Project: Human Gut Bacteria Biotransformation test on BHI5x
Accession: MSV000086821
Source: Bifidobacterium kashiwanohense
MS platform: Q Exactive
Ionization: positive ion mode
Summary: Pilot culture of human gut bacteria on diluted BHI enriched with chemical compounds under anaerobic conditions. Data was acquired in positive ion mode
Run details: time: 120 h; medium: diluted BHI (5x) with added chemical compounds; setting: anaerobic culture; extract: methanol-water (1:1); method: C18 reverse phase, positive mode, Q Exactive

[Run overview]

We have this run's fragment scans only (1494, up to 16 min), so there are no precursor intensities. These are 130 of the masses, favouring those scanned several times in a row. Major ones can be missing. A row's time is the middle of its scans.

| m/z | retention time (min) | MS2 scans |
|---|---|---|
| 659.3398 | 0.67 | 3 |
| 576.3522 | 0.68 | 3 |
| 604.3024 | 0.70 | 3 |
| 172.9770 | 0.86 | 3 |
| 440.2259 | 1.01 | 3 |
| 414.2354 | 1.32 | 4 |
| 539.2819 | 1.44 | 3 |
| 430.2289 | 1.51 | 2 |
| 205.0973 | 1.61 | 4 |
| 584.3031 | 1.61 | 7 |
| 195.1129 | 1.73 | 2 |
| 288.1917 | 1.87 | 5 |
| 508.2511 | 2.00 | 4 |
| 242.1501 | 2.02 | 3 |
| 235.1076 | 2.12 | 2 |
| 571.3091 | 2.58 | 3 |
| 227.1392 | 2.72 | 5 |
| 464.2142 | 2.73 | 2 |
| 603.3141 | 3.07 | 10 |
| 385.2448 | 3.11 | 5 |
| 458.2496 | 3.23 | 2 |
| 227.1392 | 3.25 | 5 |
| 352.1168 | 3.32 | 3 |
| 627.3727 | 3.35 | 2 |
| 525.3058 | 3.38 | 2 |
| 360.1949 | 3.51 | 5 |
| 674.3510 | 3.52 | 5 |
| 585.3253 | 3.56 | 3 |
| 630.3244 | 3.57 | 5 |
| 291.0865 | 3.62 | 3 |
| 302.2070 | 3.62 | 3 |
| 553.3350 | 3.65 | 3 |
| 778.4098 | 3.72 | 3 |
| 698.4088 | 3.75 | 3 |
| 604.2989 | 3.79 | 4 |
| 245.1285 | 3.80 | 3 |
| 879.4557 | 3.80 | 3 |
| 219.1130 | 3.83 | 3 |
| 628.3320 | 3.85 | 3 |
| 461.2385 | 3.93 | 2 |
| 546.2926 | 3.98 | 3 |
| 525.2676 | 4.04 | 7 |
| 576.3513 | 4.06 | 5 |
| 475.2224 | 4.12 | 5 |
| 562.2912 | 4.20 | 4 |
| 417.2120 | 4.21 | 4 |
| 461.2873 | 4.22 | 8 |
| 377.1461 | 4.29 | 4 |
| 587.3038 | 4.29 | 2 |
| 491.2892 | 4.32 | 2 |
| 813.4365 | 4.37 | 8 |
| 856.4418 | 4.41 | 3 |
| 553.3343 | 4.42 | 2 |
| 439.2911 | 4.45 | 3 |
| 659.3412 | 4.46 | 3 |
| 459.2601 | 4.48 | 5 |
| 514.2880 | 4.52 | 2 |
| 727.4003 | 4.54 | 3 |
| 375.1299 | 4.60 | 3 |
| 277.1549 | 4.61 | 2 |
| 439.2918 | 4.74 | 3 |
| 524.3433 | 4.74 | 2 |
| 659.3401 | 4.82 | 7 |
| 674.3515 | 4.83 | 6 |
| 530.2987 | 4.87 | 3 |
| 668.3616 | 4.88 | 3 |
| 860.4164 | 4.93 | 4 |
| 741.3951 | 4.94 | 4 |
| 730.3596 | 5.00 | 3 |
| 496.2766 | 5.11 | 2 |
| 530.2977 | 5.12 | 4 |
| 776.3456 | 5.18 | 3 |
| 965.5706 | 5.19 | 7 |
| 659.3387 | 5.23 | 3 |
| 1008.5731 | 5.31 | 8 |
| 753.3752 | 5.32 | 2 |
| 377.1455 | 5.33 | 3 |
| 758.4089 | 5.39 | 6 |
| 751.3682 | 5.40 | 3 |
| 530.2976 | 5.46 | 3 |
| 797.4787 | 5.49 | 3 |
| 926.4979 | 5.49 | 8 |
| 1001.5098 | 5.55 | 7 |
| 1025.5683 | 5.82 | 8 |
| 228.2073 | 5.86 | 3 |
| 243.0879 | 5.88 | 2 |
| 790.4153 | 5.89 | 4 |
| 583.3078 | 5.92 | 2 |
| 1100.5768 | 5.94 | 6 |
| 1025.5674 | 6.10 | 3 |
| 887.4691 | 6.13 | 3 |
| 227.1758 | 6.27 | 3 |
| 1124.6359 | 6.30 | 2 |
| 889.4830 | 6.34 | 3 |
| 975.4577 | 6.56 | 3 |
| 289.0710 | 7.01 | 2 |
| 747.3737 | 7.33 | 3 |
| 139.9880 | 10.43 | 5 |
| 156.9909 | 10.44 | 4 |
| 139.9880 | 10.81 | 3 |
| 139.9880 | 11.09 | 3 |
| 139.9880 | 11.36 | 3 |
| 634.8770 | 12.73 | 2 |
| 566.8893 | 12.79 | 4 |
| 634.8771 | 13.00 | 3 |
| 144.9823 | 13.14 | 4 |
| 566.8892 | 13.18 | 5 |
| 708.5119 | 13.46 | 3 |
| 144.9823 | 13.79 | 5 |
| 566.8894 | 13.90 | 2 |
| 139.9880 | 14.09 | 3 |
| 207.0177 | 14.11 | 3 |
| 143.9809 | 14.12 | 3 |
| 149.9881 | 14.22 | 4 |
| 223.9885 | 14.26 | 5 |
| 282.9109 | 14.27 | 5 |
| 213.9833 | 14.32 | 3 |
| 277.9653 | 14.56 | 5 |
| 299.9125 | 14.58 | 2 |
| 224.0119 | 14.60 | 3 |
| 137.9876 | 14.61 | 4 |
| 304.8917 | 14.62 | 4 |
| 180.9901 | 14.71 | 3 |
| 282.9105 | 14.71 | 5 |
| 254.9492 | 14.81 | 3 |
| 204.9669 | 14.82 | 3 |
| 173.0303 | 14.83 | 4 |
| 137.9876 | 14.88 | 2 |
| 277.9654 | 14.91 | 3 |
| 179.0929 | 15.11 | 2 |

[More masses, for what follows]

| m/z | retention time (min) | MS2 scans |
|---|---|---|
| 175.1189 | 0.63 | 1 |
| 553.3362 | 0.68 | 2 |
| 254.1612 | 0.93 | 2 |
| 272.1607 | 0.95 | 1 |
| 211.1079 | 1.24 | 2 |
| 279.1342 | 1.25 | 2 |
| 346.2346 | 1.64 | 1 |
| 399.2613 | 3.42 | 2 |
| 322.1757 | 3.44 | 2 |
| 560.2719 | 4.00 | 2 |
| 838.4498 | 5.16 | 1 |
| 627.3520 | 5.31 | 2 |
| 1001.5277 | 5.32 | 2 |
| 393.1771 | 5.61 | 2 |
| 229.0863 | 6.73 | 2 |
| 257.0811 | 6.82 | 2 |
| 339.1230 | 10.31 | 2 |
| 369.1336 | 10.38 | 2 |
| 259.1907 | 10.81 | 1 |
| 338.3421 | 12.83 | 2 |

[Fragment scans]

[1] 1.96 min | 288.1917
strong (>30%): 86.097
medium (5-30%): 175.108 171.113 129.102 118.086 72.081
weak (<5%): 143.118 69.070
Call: [M+H]+ of C13H25N3O4; a weak lead is Ile-Gly-Val, CCC(C)C(N)C(=O)NCC(=O)NC(C(=O)O)C(C)C or something close to it. (p = 0.57).
Peaks: m/z 175.108 C7H15N2O3+ | m/z 171.113 C8H15N2O2+ | m/z 143.118 C7H15N2O+ | m/z 129.102 C6H13N2O+ | m/z 118.086 C5H12NO2+ | m/z 86.097 C5H12N+ | m/z 72.081 C4H10N+ | m/z 69.070 C5H9+

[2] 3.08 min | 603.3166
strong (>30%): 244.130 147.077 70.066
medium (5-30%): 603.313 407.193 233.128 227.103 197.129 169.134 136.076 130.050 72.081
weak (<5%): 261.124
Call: [M+H]+ of C29H42N6O8; probably CC(C)C(N)C(=O)N1CCCC1C(=O)NC(Cc1ccc(O)cc1)C(=O)N1CCCC1C(=O)NC(CCC(N)=O)C(=O)O or a near isomer. (p = 0.79).
Peaks: m/z 603.313 precursor | m/z 407.193 C19H27N4O6+ | m/z 261.124 C14H17N2O3+ | m/z 244.130 C10H18N3O4+ | m/z 233.128 C13H17N2O2+ | m/z 227.103 C10H15N2O4+ | m/z 197.129 C10H17N2O2+ | m/z 169.134 C9H17N2O+ | m/z 147.077 C5H11N2O3+ | m/z 136.076 C8H10NO+ | m/z 130.050 C5H8NO3+ | m/z 72.081 C4H10N+ | m/z 70.066 C4H8N+

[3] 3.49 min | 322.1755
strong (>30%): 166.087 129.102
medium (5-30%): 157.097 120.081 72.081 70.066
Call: [M+H]+ of C16H23N3O4; a weak lead is Val-Gly-Phe, CC(C)C(N)C(=O)NCC(=O)NC(Cc1ccccc1)C(=O)O or something close to it. (p = 0.68).
Peaks: m/z 166.087 C9H12NO2+ | m/z 157.097 C7H13N2O2+ | m/z 129.102 C6H13N2O+ | m/z 120.081 C8H10N+ | m/z 72.081 C4H10N+ | m/z 70.066 C4H8N+

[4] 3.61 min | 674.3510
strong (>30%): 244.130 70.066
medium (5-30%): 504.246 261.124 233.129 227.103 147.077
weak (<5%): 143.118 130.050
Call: [M+H]+ of C32H47N7O9; a weak lead is CC(N)C(=O)NC(C(=O)N1CCCC1C(=O)NC(Cc1ccc(O)cc1)C(=O)N1CCCC1C(=O)NC(CCC(N)=O)C(=O)O)C(C)C or something close to it. (p = 0.52).
Peaks: m/z 504.246 C24H34N5O7+ | m/z 261.124 C14H17N2O3+ | m/z 244.130 C10H18N3O4+ | m/z 233.129 C13H17N2O2+ | m/z 227.103 C10H15N2O4+ | m/z 147.077 C5H11N2O3+ | m/z 143.118 C7H15N2O+ | m/z 130.050 C5H8NO3+ | m/z 70.066 C4H8N+
Candidates for C32H47N7O9 [M+H]+, with the chance of each: CC(N)C(=O)NC(C(=O)N1CCCC1C(=O)NC(Cc1ccc(O)cc1)C(=O)N1CCCC1C(=O)NC(CCC(N)=O)C(=O)O)C(C)C (0.47) | something else (0.53)

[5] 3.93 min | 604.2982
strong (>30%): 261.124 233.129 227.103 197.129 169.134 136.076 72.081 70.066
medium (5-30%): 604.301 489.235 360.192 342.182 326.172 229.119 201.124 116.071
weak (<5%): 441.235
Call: [M+H]+ of C29H41N5O9; a weak lead is beta-casochemotide-1, CC(C)C(NC(=O)C1CCCN1C(=O)C(N)Cc1ccc(O)cc1)C(=O)NC(CCC(=O)O)C(=O)N1CCCC1C(=O)O or something close to it. (p = 0.52).
Peaks: m/z 604.301 precursor | m/z 489.235 C24H33N4O7+ | m/z 441.235 C20H33N4O7+ | m/z 360.192 C19H26N3O4+ | m/z 342.182 C19H24N3O3+ | m/z 326.172 C15H24N3O5+ | m/z 261.124 C14H17N2O3+ | m/z 233.129 C13H17N2O2+ | m/z 229.119 C10H17N2O4+ | m/z 227.103 C10H15N2O4+ | m/z 201.124 C9H17N2O3+ | m/z 197.129 C10H17N2O2+ | m/z 169.134 C9H17N2O+ | m/z 136.076 C8H10NO+ | m/z 116.071 C5H10NO2+ | m/z 72.081 C4H10N+ | m/z 70.066 C4H8N+

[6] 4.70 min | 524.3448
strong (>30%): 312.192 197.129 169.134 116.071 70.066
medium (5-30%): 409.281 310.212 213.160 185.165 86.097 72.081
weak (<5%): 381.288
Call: [M+H]+ of C26H45N5O6; a weak lead is CC(C)CC(NC(=O)C(N)C(C)C)C(=O)N1CCCC1C(=O)NC(C(=O)N1CCCC1C(=O)O)C(C)C or something close to it. (p = 0.61).
Peaks: m/z 409.281 C21H37N4O4+ | m/z 312.192 C15H26N3O4+ | m/z 310.212 C16H28N3O3+ | m/z 213.160 C11H21N2O2+ | m/z 197.129 C10H17N2O2+ | m/z 185.165 C10H21N2O+ | m/z 169.134 C9H17N2O+ | m/z 116.071 C5H10NO2+ | m/z 86.097 C5H12N+ | m/z 72.081 C4H10N+ | m/z 70.066 C4H8N+

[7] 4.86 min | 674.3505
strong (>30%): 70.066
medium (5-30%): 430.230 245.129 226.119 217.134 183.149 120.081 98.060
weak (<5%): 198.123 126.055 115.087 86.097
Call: [M+H]+ of C32H47N7O9; a weak lead is CC(C)C(NC(=O)C(CO)NC(=O)C(CCC(N)=O)NC(=O)C1CCCN1C(=O)C1CCCN1C(=O)C(N)Cc1ccccc1)C(=O)O or something close to it. (p = 0.70).
Peaks: m/z 430.230 C18H32N5O7+ | m/z 245.129 C14H17N2O2+ | m/z 226.119 C10H16N3O3+ | m/z 217.134 C13H17N2O+ | m/z 198.123 C9H16N3O2+ | m/z 183.149 C10H19N2O+ | m/z 126.055 C6H8NO2+ | m/z 120.081 C8H10N+ | m/z 115.087 C5H11N2O+ | m/z 98.060 C5H8NO+ | m/z 86.097 C5H12N+ | m/z 70.066 C4H8N+

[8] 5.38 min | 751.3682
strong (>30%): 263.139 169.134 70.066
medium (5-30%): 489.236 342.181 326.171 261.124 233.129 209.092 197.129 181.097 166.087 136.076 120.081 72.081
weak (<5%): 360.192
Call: [M+H]+ of C38H50N6O10; a weak lead is CC(C)C(NC(=O)C1CCCN1C(=O)C(N)Cc1ccc(O)cc1)C(=O)NC(CCC(=O)O)C(=O)N1CCCC1C(=O)NC(Cc1ccccc1)C(=O)O or something close to it. (p = 0.63). Likely class: Carboxylic acids and derivatives.
Peaks: m/z 489.236 C24H33N4O7+ | m/z 360.192 C19H26N3O4+ | m/z 342.181 C19H24N3O3+ | m/z 326.171 C15H24N3O5+ | m/z 263.139 C14H19N2O3+ | m/z 261.124 C14H17N2O3+ | m/z 233.129 C13H17N2O2+ | m/z 209.092 C10H13N2O3+ | m/z 197.129 C10H17N2O2+ | m/z 181.097 C9H13N2O2+ | m/z 169.134 C9H17N2O+ | m/z 166.087 C9H12NO2+ | m/z 136.076 C8H10NO+ | m/z 120.081 C8H10N+ | m/z 72.081 C4H10N+ | m/z 70.066 C4H8N+

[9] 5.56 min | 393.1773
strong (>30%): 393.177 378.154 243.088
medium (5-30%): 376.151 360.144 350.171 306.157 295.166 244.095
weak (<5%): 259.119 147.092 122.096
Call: [M+H]+ of C18H24N4O6, probably Cc1cc2c(cc1C)N(CC(O)C(O)C(O)CO)c1[nH]c(=O)[nH]c(=O)c1N2C. (p = 0.72).
Peaks: m/z 393.177 precursor | m/z 378.154 C17H22N4O6+• | m/z 376.151 C18H22N3O6+ | m/z 360.144 C17H20N4O5+• | m/z 350.171 C17H24N3O5+ | m/z 295.166 C15H23N2O4+ | m/z 243.088 C12H11N4O2+ | m/z 147.092 C9H11N2+ | m/z 122.096 C8H12N+
Candidates for C18H24N4O6 [M+H]+, with the chance of each: Cc1cc2c(cc1C)N(CC(O)C(O)C(O)CO)c1[nH]c(=O)[nH]c(=O)c1N2C (0.72) | something else (0.28)

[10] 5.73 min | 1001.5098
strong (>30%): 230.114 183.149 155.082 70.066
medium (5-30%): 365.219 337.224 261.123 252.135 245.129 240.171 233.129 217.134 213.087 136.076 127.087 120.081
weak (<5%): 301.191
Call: [M+H]+ of C50H68N10O12; a weak lead is CCC(C)C(NC(=O)C1CCCN1C(=O)CNC(=O)C1CCCN1C(=O)C(Cc1ccccc1)NC(=O)C1CCCN1C(=O)C(N)Cc1ccc(O)cc1)C(=O)N1CCCC1C(=O)NC(CC(N)=O)C(=O)O or something close to it. (p = 0.51).
Peaks: m/z 337.224 C17H29N4O3+ | m/z 301.191 C18H25N2O2+ | m/z 261.123 C14H17N2O3+ | m/z 252.135 C12H18N3O3+ | m/z 245.129 C14H17N2O2+ | m/z 240.171 C12H22N3O2+ | m/z 233.129 C13H17N2O2+ | m/z 230.114 C9H16N3O4+ | m/z 217.134 C13H17N2O+ | m/z 213.087 C9H13N2O4+ | m/z 183.149 C10H19N2O+ | m/z 155.082 C7H11N2O2+ | m/z 136.076 C8H10NO+ | m/z 127.087 C6H11N2O+ | m/z 120.081 C8H10N+ | m/z 70.066 C4H8N+
Candidates for C50H68N10O12 [M+H]+, with the chance of each: CCC(C)C(NC(=O)C1CCCN1C(=O)CNC(=O)C1CCCN1C(=O)C(Cc1ccccc1)NC(=O)C1CCCN1C(=O)C(N)Cc1ccc(O)cc1)C(=O)N1CCCC1C(=O)NC(CC(N)=O)C(=O)O (0.41) | something else (0.59)

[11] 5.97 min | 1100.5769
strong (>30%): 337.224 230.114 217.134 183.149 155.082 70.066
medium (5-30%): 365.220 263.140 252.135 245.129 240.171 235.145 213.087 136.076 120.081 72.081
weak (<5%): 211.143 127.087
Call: [M+H]+ of C55H77N11O13; a weak lead is CCC(C)C(NC(=O)C1CCCN1C(=O)CNC(=O)C1CCCN1C(=O)C(Cc1ccccc1)NC(=O)C1CCCN1C(=O)C(Cc1ccc(O)cc1)NC(=O)C(N)C(C)C)C(=O)N1CCCC1C(=O)NC(CC(N)=O)C(=O)O or something close to it. (p = 0.56).
Peaks: m/z 263.140 C14H19N2O3+ | m/z 252.135 C12H18N3O3+ | m/z 245.129 C14H17N2O2+ | m/z 240.171 C12H22N3O2+ | m/z 235.145 C13H19N2O2+ | m/z 230.114 C9H16N3O4+ | m/z 217.134 C13H17N2O+ | m/z 213.087 C9H13N2O4+ | m/z 183.149 C10H19N2O+ | m/z 155.082 C7H11N2O2+ | m/z 136.076 C8H10NO+ | m/z 127.087 C6H11N2O+ | m/z 120.081 C8H10N+ | m/z 72.081 C4H10N+ | m/z 70.066 C4H8N+

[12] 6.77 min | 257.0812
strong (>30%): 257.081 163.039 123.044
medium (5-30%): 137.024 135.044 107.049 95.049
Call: C15H12O4, seen as [M+H]+. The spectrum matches Dihydrodaidzein, c1(O)ccc2c(c1)OCC(c1ccc(O)cc1)C2=O (MSI level 2).
Peaks: m/z 257.081 precursor | m/z 163.039 C9H7O3+ | m/z 137.024 C7H5O3+ | m/z 135.044 C8H7O2+ | m/z 123.044 C7H7O2+ | m/z 107.049 C7H7O+ | m/z 95.049 C6H7O+

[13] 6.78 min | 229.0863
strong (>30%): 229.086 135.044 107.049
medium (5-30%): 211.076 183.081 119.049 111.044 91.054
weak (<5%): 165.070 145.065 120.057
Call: [M+H]+ of C14H12O3, probably O=C1C=C(C=Cc2ccc(O)cc2)C=C(O)C1. (p = 0.75).
Peaks: m/z 229.086 precursor | m/z 211.076 C14H11O2+ | m/z 183.081 C13H11O+ | m/z 165.070 C13H9+ | m/z 145.065 C10H9O+ | m/z 135.044 C8H7O2+ | m/z 119.049 C8H7O+ | m/z 111.044 C6H7O2+ | m/z 107.049 C7H7O+ | m/z 91.054 C7H7+ benzyl/tropylium
Candidates for C14H12O3 [M+H]+, with the chance of each: O=C1C=C(C=Cc2ccc(O)cc2)C=C(O)C1 (0.75) | something else (0.25)

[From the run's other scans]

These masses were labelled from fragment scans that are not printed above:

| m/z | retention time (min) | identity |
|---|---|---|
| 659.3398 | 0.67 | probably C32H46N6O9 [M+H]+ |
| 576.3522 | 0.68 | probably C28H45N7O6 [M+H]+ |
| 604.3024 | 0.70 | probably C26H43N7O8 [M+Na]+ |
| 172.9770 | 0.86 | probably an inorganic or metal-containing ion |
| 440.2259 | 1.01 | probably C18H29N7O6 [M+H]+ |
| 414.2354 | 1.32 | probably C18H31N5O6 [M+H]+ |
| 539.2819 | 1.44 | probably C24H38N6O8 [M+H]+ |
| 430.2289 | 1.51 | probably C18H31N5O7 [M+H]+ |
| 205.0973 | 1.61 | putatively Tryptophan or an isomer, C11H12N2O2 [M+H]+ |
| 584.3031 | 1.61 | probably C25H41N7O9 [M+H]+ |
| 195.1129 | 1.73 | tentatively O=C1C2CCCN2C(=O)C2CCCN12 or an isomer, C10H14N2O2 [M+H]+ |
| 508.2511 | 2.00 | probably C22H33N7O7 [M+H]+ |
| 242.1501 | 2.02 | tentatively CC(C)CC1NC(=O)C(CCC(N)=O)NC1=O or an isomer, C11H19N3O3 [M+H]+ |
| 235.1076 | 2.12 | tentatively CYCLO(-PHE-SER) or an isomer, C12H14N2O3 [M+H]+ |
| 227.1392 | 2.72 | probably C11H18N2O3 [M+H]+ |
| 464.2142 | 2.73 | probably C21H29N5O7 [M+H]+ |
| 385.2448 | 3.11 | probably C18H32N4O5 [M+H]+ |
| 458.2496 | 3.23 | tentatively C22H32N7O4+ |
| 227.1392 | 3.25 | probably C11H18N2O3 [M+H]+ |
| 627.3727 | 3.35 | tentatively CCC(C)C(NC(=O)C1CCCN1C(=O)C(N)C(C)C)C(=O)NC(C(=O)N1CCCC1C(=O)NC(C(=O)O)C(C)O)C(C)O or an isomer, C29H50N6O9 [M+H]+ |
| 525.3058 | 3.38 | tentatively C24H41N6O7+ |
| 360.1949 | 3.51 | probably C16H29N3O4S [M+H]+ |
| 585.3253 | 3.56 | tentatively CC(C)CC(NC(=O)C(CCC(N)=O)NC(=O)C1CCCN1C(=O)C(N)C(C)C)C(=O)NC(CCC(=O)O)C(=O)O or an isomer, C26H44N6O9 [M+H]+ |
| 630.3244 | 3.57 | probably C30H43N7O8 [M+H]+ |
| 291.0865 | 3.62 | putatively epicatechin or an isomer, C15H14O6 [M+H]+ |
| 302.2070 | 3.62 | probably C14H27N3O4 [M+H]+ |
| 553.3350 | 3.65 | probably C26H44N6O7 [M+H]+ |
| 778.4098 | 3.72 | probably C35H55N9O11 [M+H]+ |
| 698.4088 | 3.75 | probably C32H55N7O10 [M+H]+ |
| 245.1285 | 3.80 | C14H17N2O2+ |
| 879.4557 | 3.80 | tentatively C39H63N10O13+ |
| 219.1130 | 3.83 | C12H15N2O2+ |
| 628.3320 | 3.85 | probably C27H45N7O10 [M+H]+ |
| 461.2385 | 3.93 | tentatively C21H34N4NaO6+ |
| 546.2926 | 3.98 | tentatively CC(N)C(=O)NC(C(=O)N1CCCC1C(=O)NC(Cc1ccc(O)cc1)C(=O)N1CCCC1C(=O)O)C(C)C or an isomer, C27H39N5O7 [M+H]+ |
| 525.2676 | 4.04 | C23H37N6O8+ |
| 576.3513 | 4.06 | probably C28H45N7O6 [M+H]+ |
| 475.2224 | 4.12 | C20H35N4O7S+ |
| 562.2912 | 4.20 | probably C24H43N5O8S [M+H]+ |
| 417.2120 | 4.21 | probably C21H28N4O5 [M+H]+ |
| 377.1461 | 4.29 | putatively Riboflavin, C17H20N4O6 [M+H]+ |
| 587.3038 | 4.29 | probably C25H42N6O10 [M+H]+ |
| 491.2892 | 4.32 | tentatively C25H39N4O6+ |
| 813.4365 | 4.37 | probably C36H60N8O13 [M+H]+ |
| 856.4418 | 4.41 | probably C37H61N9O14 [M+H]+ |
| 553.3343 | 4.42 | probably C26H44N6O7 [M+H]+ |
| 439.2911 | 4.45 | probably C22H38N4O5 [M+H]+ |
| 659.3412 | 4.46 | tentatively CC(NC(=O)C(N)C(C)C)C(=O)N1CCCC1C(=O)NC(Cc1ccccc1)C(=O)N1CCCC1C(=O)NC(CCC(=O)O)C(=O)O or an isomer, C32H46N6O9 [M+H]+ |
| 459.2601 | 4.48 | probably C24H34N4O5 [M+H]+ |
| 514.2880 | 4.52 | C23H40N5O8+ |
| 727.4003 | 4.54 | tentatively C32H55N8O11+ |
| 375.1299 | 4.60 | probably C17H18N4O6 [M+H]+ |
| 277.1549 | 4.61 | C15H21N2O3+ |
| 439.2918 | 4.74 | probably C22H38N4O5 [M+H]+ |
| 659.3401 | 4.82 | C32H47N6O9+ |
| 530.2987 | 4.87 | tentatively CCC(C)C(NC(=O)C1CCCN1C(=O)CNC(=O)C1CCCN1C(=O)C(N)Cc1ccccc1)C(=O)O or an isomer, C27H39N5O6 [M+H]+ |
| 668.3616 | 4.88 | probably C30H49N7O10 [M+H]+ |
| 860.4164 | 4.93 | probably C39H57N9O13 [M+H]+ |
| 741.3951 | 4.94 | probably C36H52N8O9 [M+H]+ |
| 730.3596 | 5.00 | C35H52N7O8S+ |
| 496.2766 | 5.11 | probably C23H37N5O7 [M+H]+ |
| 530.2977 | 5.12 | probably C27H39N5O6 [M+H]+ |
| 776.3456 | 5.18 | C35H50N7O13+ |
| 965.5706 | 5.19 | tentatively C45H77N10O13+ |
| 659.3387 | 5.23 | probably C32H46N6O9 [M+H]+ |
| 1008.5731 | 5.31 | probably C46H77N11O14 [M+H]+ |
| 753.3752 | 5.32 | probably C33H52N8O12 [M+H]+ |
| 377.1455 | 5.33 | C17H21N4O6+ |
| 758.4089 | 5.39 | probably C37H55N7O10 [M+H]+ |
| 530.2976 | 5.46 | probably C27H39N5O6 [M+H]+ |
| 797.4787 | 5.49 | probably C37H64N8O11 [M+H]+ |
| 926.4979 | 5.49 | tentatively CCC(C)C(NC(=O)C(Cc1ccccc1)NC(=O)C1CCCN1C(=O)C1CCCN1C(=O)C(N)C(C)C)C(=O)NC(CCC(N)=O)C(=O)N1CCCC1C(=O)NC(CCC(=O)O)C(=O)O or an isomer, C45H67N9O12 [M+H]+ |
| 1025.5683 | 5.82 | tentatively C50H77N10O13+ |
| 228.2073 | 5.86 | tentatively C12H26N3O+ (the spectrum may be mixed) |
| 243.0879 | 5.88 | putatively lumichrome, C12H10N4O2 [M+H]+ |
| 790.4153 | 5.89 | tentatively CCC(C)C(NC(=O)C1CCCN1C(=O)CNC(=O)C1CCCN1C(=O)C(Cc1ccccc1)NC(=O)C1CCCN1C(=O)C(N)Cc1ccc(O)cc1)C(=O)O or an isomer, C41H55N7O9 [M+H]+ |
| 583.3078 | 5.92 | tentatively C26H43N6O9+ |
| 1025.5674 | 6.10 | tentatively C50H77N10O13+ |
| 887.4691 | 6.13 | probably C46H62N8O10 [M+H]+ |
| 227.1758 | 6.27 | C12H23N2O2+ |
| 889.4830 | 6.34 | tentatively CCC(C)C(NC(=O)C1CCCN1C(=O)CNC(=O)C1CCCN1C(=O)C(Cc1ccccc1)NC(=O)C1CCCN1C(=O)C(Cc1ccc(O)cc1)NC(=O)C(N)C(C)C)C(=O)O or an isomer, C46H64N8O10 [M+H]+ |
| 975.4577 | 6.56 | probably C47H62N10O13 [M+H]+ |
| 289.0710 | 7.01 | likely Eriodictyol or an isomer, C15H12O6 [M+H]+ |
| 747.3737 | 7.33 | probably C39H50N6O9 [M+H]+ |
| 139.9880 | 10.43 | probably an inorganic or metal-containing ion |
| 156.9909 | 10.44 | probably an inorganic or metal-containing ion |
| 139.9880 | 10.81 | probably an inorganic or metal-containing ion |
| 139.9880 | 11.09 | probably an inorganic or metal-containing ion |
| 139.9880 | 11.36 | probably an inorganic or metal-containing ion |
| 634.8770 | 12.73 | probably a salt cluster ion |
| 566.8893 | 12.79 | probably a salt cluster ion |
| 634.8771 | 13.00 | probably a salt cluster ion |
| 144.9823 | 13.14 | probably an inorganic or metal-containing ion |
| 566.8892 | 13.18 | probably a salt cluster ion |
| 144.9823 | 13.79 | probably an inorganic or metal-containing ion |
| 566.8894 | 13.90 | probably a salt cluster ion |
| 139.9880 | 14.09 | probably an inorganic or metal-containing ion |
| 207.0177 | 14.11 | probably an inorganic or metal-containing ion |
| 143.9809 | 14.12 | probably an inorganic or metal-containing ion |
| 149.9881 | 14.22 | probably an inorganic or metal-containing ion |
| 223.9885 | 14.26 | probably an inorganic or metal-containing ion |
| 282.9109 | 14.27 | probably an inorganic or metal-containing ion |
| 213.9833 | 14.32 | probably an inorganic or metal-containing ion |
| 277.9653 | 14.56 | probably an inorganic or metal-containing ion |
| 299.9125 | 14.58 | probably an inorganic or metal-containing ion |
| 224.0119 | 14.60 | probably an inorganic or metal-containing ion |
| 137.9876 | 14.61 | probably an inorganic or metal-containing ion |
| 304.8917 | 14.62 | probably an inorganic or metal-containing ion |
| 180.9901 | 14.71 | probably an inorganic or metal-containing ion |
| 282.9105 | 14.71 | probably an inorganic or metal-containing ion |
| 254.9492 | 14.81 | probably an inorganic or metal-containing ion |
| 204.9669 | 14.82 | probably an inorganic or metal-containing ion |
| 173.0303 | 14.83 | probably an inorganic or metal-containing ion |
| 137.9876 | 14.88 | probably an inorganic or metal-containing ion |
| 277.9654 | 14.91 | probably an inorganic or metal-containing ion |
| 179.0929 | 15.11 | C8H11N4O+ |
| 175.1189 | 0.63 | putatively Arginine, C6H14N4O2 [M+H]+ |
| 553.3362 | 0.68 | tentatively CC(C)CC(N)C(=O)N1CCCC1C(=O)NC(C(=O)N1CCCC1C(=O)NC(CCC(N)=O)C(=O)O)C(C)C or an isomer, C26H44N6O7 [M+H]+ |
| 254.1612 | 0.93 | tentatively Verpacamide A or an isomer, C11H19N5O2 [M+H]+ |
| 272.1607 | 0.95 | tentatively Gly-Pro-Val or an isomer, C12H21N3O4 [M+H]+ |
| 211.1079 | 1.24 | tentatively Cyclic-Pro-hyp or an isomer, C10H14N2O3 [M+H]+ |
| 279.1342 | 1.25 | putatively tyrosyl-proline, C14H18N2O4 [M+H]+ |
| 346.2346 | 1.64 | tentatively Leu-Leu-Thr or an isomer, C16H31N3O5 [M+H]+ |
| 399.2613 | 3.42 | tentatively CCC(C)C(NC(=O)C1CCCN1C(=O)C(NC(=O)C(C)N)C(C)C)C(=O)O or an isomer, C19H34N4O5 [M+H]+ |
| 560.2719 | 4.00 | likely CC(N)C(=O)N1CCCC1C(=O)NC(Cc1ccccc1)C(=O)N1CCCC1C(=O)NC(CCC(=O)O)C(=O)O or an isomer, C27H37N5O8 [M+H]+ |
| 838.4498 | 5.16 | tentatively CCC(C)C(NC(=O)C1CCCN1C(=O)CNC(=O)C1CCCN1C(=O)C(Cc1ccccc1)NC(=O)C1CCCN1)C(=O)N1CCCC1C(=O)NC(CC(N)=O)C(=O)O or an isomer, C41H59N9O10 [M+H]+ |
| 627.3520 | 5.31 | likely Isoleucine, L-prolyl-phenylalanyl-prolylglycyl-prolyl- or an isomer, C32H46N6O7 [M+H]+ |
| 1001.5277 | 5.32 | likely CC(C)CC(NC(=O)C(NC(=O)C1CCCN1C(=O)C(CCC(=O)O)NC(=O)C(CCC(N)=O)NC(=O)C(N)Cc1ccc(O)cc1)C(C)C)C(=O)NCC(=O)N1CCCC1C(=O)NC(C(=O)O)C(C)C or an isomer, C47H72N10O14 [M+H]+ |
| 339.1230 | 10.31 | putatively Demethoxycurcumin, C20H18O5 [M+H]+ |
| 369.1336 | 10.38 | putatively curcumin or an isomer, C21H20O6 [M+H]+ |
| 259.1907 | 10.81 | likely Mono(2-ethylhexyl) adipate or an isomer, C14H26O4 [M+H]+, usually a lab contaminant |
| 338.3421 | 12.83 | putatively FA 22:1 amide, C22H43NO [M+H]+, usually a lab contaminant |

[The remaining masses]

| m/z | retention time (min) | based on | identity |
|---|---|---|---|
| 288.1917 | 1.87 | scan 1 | tentatively Ile-Gly-Val or an isomer, C13H25N3O4 [M+H]+ |
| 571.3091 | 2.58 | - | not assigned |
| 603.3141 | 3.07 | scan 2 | likely CC(C)C(N)C(=O)N1CCCC1C(=O)NC(Cc1ccc(O)cc1)C(=O)N1CCCC1C(=O)NC(CCC(N)=O)C(=O)O or an isomer, C29H42N6O8 [M+H]+ |
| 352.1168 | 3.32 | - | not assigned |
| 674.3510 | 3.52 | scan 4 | tentatively CC(N)C(=O)NC(C(=O)N1CCCC1C(=O)NC(Cc1ccc(O)cc1)C(=O)N1CCCC1C(=O)NC(CCC(N)=O)C(=O)O)C(C)C or an isomer, C32H47N7O9 [M+H]+ |
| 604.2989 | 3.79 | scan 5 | tentatively beta-casochemotide-1 or an isomer, C29H41N5O9 [M+H]+ |
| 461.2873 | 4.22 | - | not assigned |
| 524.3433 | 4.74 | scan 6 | tentatively CC(C)CC(NC(=O)C(N)C(C)C)C(=O)N1CCCC1C(=O)NC(C(=O)N1CCCC1C(=O)O)C(C)C or an isomer, C26H45N5O6 [M+H]+ |
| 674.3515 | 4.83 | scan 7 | tentatively CC(C)C(NC(=O)C(CO)NC(=O)C(CCC(N)=O)NC(=O)C1CCCN1C(=O)C1CCCN1C(=O)C(N)Cc1ccccc1)C(=O)O or an isomer, C32H47N7O9 [M+H]+ |
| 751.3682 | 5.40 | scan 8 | tentatively CC(C)C(NC(=O)C1CCCN1C(=O)C(N)Cc1ccc(O)cc1)C(=O)NC(CCC(=O)O)C(=O)N1CCCC1C(=O)NC(Cc1ccccc1)C(=O)O or an isomer, C38H50N6O10 [M+H]+ |
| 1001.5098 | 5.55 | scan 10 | tentatively CCC(C)C(NC(=O)C1CCCN1C(=O)CNC(=O)C1CCCN1C(=O)C(Cc1ccccc1)NC(=O)C1CCCN1C(=O)C(N)Cc1ccc(O)cc1)C(=O)N1CCCC1C(=O)NC(CC(N)=O)C(=O)O or an isomer, C50H68N10O12 [M+H]+ |
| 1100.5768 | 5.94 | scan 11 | tentatively CCC(C)C(NC(=O)C1CCCN1C(=O)CNC(=O)C1CCCN1C(=O)C(Cc1ccccc1)NC(=O)C1CCCN1C(=O)C(Cc1ccc(O)cc1)NC(=O)C(N)C(C)C)C(=O)N1CCCC1C(=O)NC(CC(N)=O)C(=O)O or an isomer, C55H77N11O13 [M+H]+ |
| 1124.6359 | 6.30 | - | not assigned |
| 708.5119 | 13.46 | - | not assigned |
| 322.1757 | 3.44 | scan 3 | tentatively Val-Gly-Phe or an isomer, C16H23N3O4 [M+H]+ |
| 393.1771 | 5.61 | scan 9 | likely Cc1cc2c(cc1C)N(CC(O)C(O)C(O)CO)c1[nH]c(=O)[nH]c(=O)c1N2C, C18H24N4O6 [M+H]+ |
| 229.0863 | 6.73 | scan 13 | likely O=C1C=C(C=Cc2ccc(O)cc2)C=C(O)C1, C14H12O3 [M+H]+ |
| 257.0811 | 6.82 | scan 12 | putatively Dihydrodaidzein, C15H12O4 [M+H]+ |

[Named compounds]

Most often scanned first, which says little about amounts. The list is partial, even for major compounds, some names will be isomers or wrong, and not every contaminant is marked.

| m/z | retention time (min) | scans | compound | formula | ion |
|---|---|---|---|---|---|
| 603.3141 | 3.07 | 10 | likely CC(C)C(N)C(=O)N1CCCC1C(=O)NC(Cc1ccc(O)cc1)C(=O)N1CCCC1C(=O)NC(CCC(N)=O)C(=O)O or an isomer | C29H42N6O8 | [M+H]+ |
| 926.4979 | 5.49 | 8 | tentatively CCC(C)C(NC(=O)C(Cc1ccccc1)NC(=O)C1CCCN1C(=O)C1CCCN1C(=O)C(N)C(C)C)C(=O)NC(CCC(N)=O)C(=O)N1CCCC1C(=O)NC(CCC(=O)O)C(=O)O or an isomer | C45H67N9O12 | [M+H]+ |
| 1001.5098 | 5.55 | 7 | tentatively CCC(C)C(NC(=O)C1CCCN1C(=O)CNC(=O)C1CCCN1C(=O)C(Cc1ccccc1)NC(=O)C1CCCN1C(=O)C(N)Cc1ccc(O)cc1)C(=O)N1CCCC1C(=O)NC(CC(N)=O)C(=O)O or an isomer | C50H68N10O12 | [M+H]+ |
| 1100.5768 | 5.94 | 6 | tentatively CCC(C)C(NC(=O)C1CCCN1C(=O)CNC(=O)C1CCCN1C(=O)C(Cc1ccccc1)NC(=O)C1CCCN1C(=O)C(Cc1ccc(O)cc1)NC(=O)C(N)C(C)C)C(=O)N1CCCC1C(=O)NC(CC(N)=O)C(=O)O or an isomer | C55H77N11O13 | [M+H]+ |
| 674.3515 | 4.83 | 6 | tentatively CC(C)C(NC(=O)C(CO)NC(=O)C(CCC(N)=O)NC(=O)C1CCCN1C(=O)C1CCCN1C(=O)C(N)Cc1ccccc1)C(=O)O or an isomer | C32H47N7O9 | [M+H]+ |
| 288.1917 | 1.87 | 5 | tentatively Ile-Gly-Val or an isomer | C13H25N3O4 | [M+H]+ |
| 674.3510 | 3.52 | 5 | tentatively CC(N)C(=O)NC(C(=O)N1CCCC1C(=O)NC(Cc1ccc(O)cc1)C(=O)N1CCCC1C(=O)NC(CCC(N)=O)C(=O)O)C(C)C or an isomer | C32H47N7O9 | [M+H]+ |
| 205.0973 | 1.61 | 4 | putatively Tryptophan or an isomer | C11H12N2O2 | [M+H]+ |
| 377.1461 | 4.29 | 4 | putatively Riboflavin | C17H20N4O6 | [M+H]+ |
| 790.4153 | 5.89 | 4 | tentatively CCC(C)C(NC(=O)C1CCCN1C(=O)CNC(=O)C1CCCN1C(=O)C(Cc1ccccc1)NC(=O)C1CCCN1C(=O)C(N)Cc1ccc(O)cc1)C(=O)O or an isomer | C41H55N7O9 | [M+H]+ |
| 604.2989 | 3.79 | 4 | tentatively beta-casochemotide-1 or an isomer | C29H41N5O9 | [M+H]+ |
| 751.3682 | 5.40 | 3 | tentatively CC(C)C(NC(=O)C1CCCN1C(=O)C(N)Cc1ccc(O)cc1)C(=O)NC(CCC(=O)O)C(=O)N1CCCC1C(=O)NC(Cc1ccccc1)C(=O)O or an isomer | C38H50N6O10 | [M+H]+ |
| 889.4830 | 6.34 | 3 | tentatively CCC(C)C(NC(=O)C1CCCN1C(=O)CNC(=O)C1CCCN1C(=O)C(Cc1ccccc1)NC(=O)C1CCCN1C(=O)C(Cc1ccc(O)cc1)NC(=O)C(N)C(C)C)C(=O)O or an isomer | C46H64N8O10 | [M+H]+ |
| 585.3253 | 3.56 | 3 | tentatively CC(C)CC(NC(=O)C(CCC(N)=O)NC(=O)C1CCCN1C(=O)C(N)C(C)C)C(=O)NC(CCC(=O)O)C(=O)O or an isomer | C26H44N6O9 | [M+H]+ |
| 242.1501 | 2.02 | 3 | tentatively CC(C)CC1NC(=O)C(CCC(N)=O)NC1=O or an isomer | C11H19N3O3 | [M+H]+ |
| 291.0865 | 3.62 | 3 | putatively epicatechin or an isomer | C15H14O6 | [M+H]+ |
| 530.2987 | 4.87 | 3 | tentatively CCC(C)C(NC(=O)C1CCCN1C(=O)CNC(=O)C1CCCN1C(=O)C(N)Cc1ccccc1)C(=O)O or an isomer | C27H39N5O6 | [M+H]+ |
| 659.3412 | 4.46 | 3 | tentatively CC(NC(=O)C(N)C(C)C)C(=O)N1CCCC1C(=O)NC(Cc1ccccc1)C(=O)N1CCCC1C(=O)NC(CCC(=O)O)C(=O)O or an isomer | C32H46N6O9 | [M+H]+ |
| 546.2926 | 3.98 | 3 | tentatively CC(N)C(=O)NC(C(=O)N1CCCC1C(=O)NC(Cc1ccc(O)cc1)C(=O)N1CCCC1C(=O)O)C(C)C or an isomer | C27H39N5O7 | [M+H]+ |
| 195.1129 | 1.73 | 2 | tentatively O=C1C2CCCN2C(=O)C2CCCN12 or an isomer | C10H14N2O2 | [M+H]+ |
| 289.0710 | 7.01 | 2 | likely Eriodictyol or an isomer | C15H12O6 | [M+H]+ |
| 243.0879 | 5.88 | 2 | putatively lumichrome | C12H10N4O2 | [M+H]+ |
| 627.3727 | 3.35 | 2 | tentatively CCC(C)C(NC(=O)C1CCCN1C(=O)C(N)C(C)C)C(=O)NC(C(=O)N1CCCC1C(=O)NC(C(=O)O)C(C)O)C(C)O or an isomer | C29H50N6O9 | [M+H]+ |
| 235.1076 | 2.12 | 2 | tentatively CYCLO(-PHE-SER) or an isomer | C12H14N2O3 | [M+H]+ |
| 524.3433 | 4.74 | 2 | tentatively CC(C)CC(NC(=O)C(N)C(C)C)C(=O)N1CCCC1C(=O)NC(C(=O)N1CCCC1C(=O)O)C(C)C or an isomer | C26H45N5O6 | [M+H]+ |
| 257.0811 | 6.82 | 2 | putatively Dihydrodaidzein | C15H12O4 | [M+H]+ |
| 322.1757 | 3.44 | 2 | tentatively Val-Gly-Phe or an isomer | C16H23N3O4 | [M+H]+ |
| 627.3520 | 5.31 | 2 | likely Isoleucine, L-prolyl-phenylalanyl-prolylglycyl-prolyl- or an isomer | C32H46N6O7 | [M+H]+ |
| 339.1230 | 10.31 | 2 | putatively Demethoxycurcumin | C20H18O5 | [M+H]+ |
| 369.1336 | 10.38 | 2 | putatively curcumin or an isomer | C21H20O6 | [M+H]+ |
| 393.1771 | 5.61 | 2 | likely Cc1cc2c(cc1C)N(CC(O)C(O)C(O)CO)c1[nH]c(=O)[nH]c(=O)c1N2C | C18H24N4O6 | [M+H]+ |
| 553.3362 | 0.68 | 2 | tentatively CC(C)CC(N)C(=O)N1CCCC1C(=O)NC(C(=O)N1CCCC1C(=O)NC(CCC(N)=O)C(=O)O)C(C)C or an isomer | C26H44N6O7 | [M+H]+ |
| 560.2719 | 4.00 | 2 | likely CC(N)C(=O)N1CCCC1C(=O)NC(Cc1ccccc1)C(=O)N1CCCC1C(=O)NC(CCC(=O)O)C(=O)O or an isomer | C27H37N5O8 | [M+H]+ |
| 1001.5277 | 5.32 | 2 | likely CC(C)CC(NC(=O)C(NC(=O)C1CCCN1C(=O)C(CCC(=O)O)NC(=O)C(CCC(N)=O)NC(=O)C(N)Cc1ccc(O)cc1)C(C)C)C(=O)NCC(=O)N1CCCC1C(=O)NC(C(=O)O)C(C)C or an isomer | C47H72N10O14 | [M+H]+ |
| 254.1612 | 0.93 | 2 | tentatively Verpacamide A or an isomer | C11H19N5O2 | [M+H]+ |
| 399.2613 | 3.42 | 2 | tentatively CCC(C)C(NC(=O)C1CCCN1C(=O)C(NC(=O)C(C)N)C(C)C)C(=O)O or an isomer | C19H34N4O5 | [M+H]+ |
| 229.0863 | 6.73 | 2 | likely O=C1C=C(C=Cc2ccc(O)cc2)C=C(O)C1 | C14H12O3 | [M+H]+ |
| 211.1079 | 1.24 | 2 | tentatively Cyclic-Pro-hyp or an isomer | C10H14N2O3 | [M+H]+ |
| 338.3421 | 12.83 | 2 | putatively FA 22:1 amide, usually a lab contaminant | C22H43NO | [M+H]+ |
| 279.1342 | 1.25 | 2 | putatively tyrosyl-proline | C14H18N2O4 | [M+H]+ |
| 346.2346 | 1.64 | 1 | tentatively Leu-Leu-Thr or an isomer | C16H31N3O5 | [M+H]+ |
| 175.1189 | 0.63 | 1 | putatively Arginine | C6H14N4O2 | [M+H]+ |
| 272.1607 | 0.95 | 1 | tentatively Gly-Pro-Val or an isomer | C12H21N3O4 | [M+H]+ |
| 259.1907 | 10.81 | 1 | likely Mono(2-ethylhexyl) adipate or an isomer, usually a lab contaminant | C14H26O4 | [M+H]+ |
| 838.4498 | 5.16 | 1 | tentatively CCC(C)C(NC(=O)C1CCCN1C(=O)CNC(=O)C1CCCN1C(=O)C(Cc1ccccc1)NC(=O)C1CCCN1)C(=O)N1CCCC1C(=O)NC(CC(N)=O)C(=O)O or an isomer | C41H59N9O10 | [M+H]+ |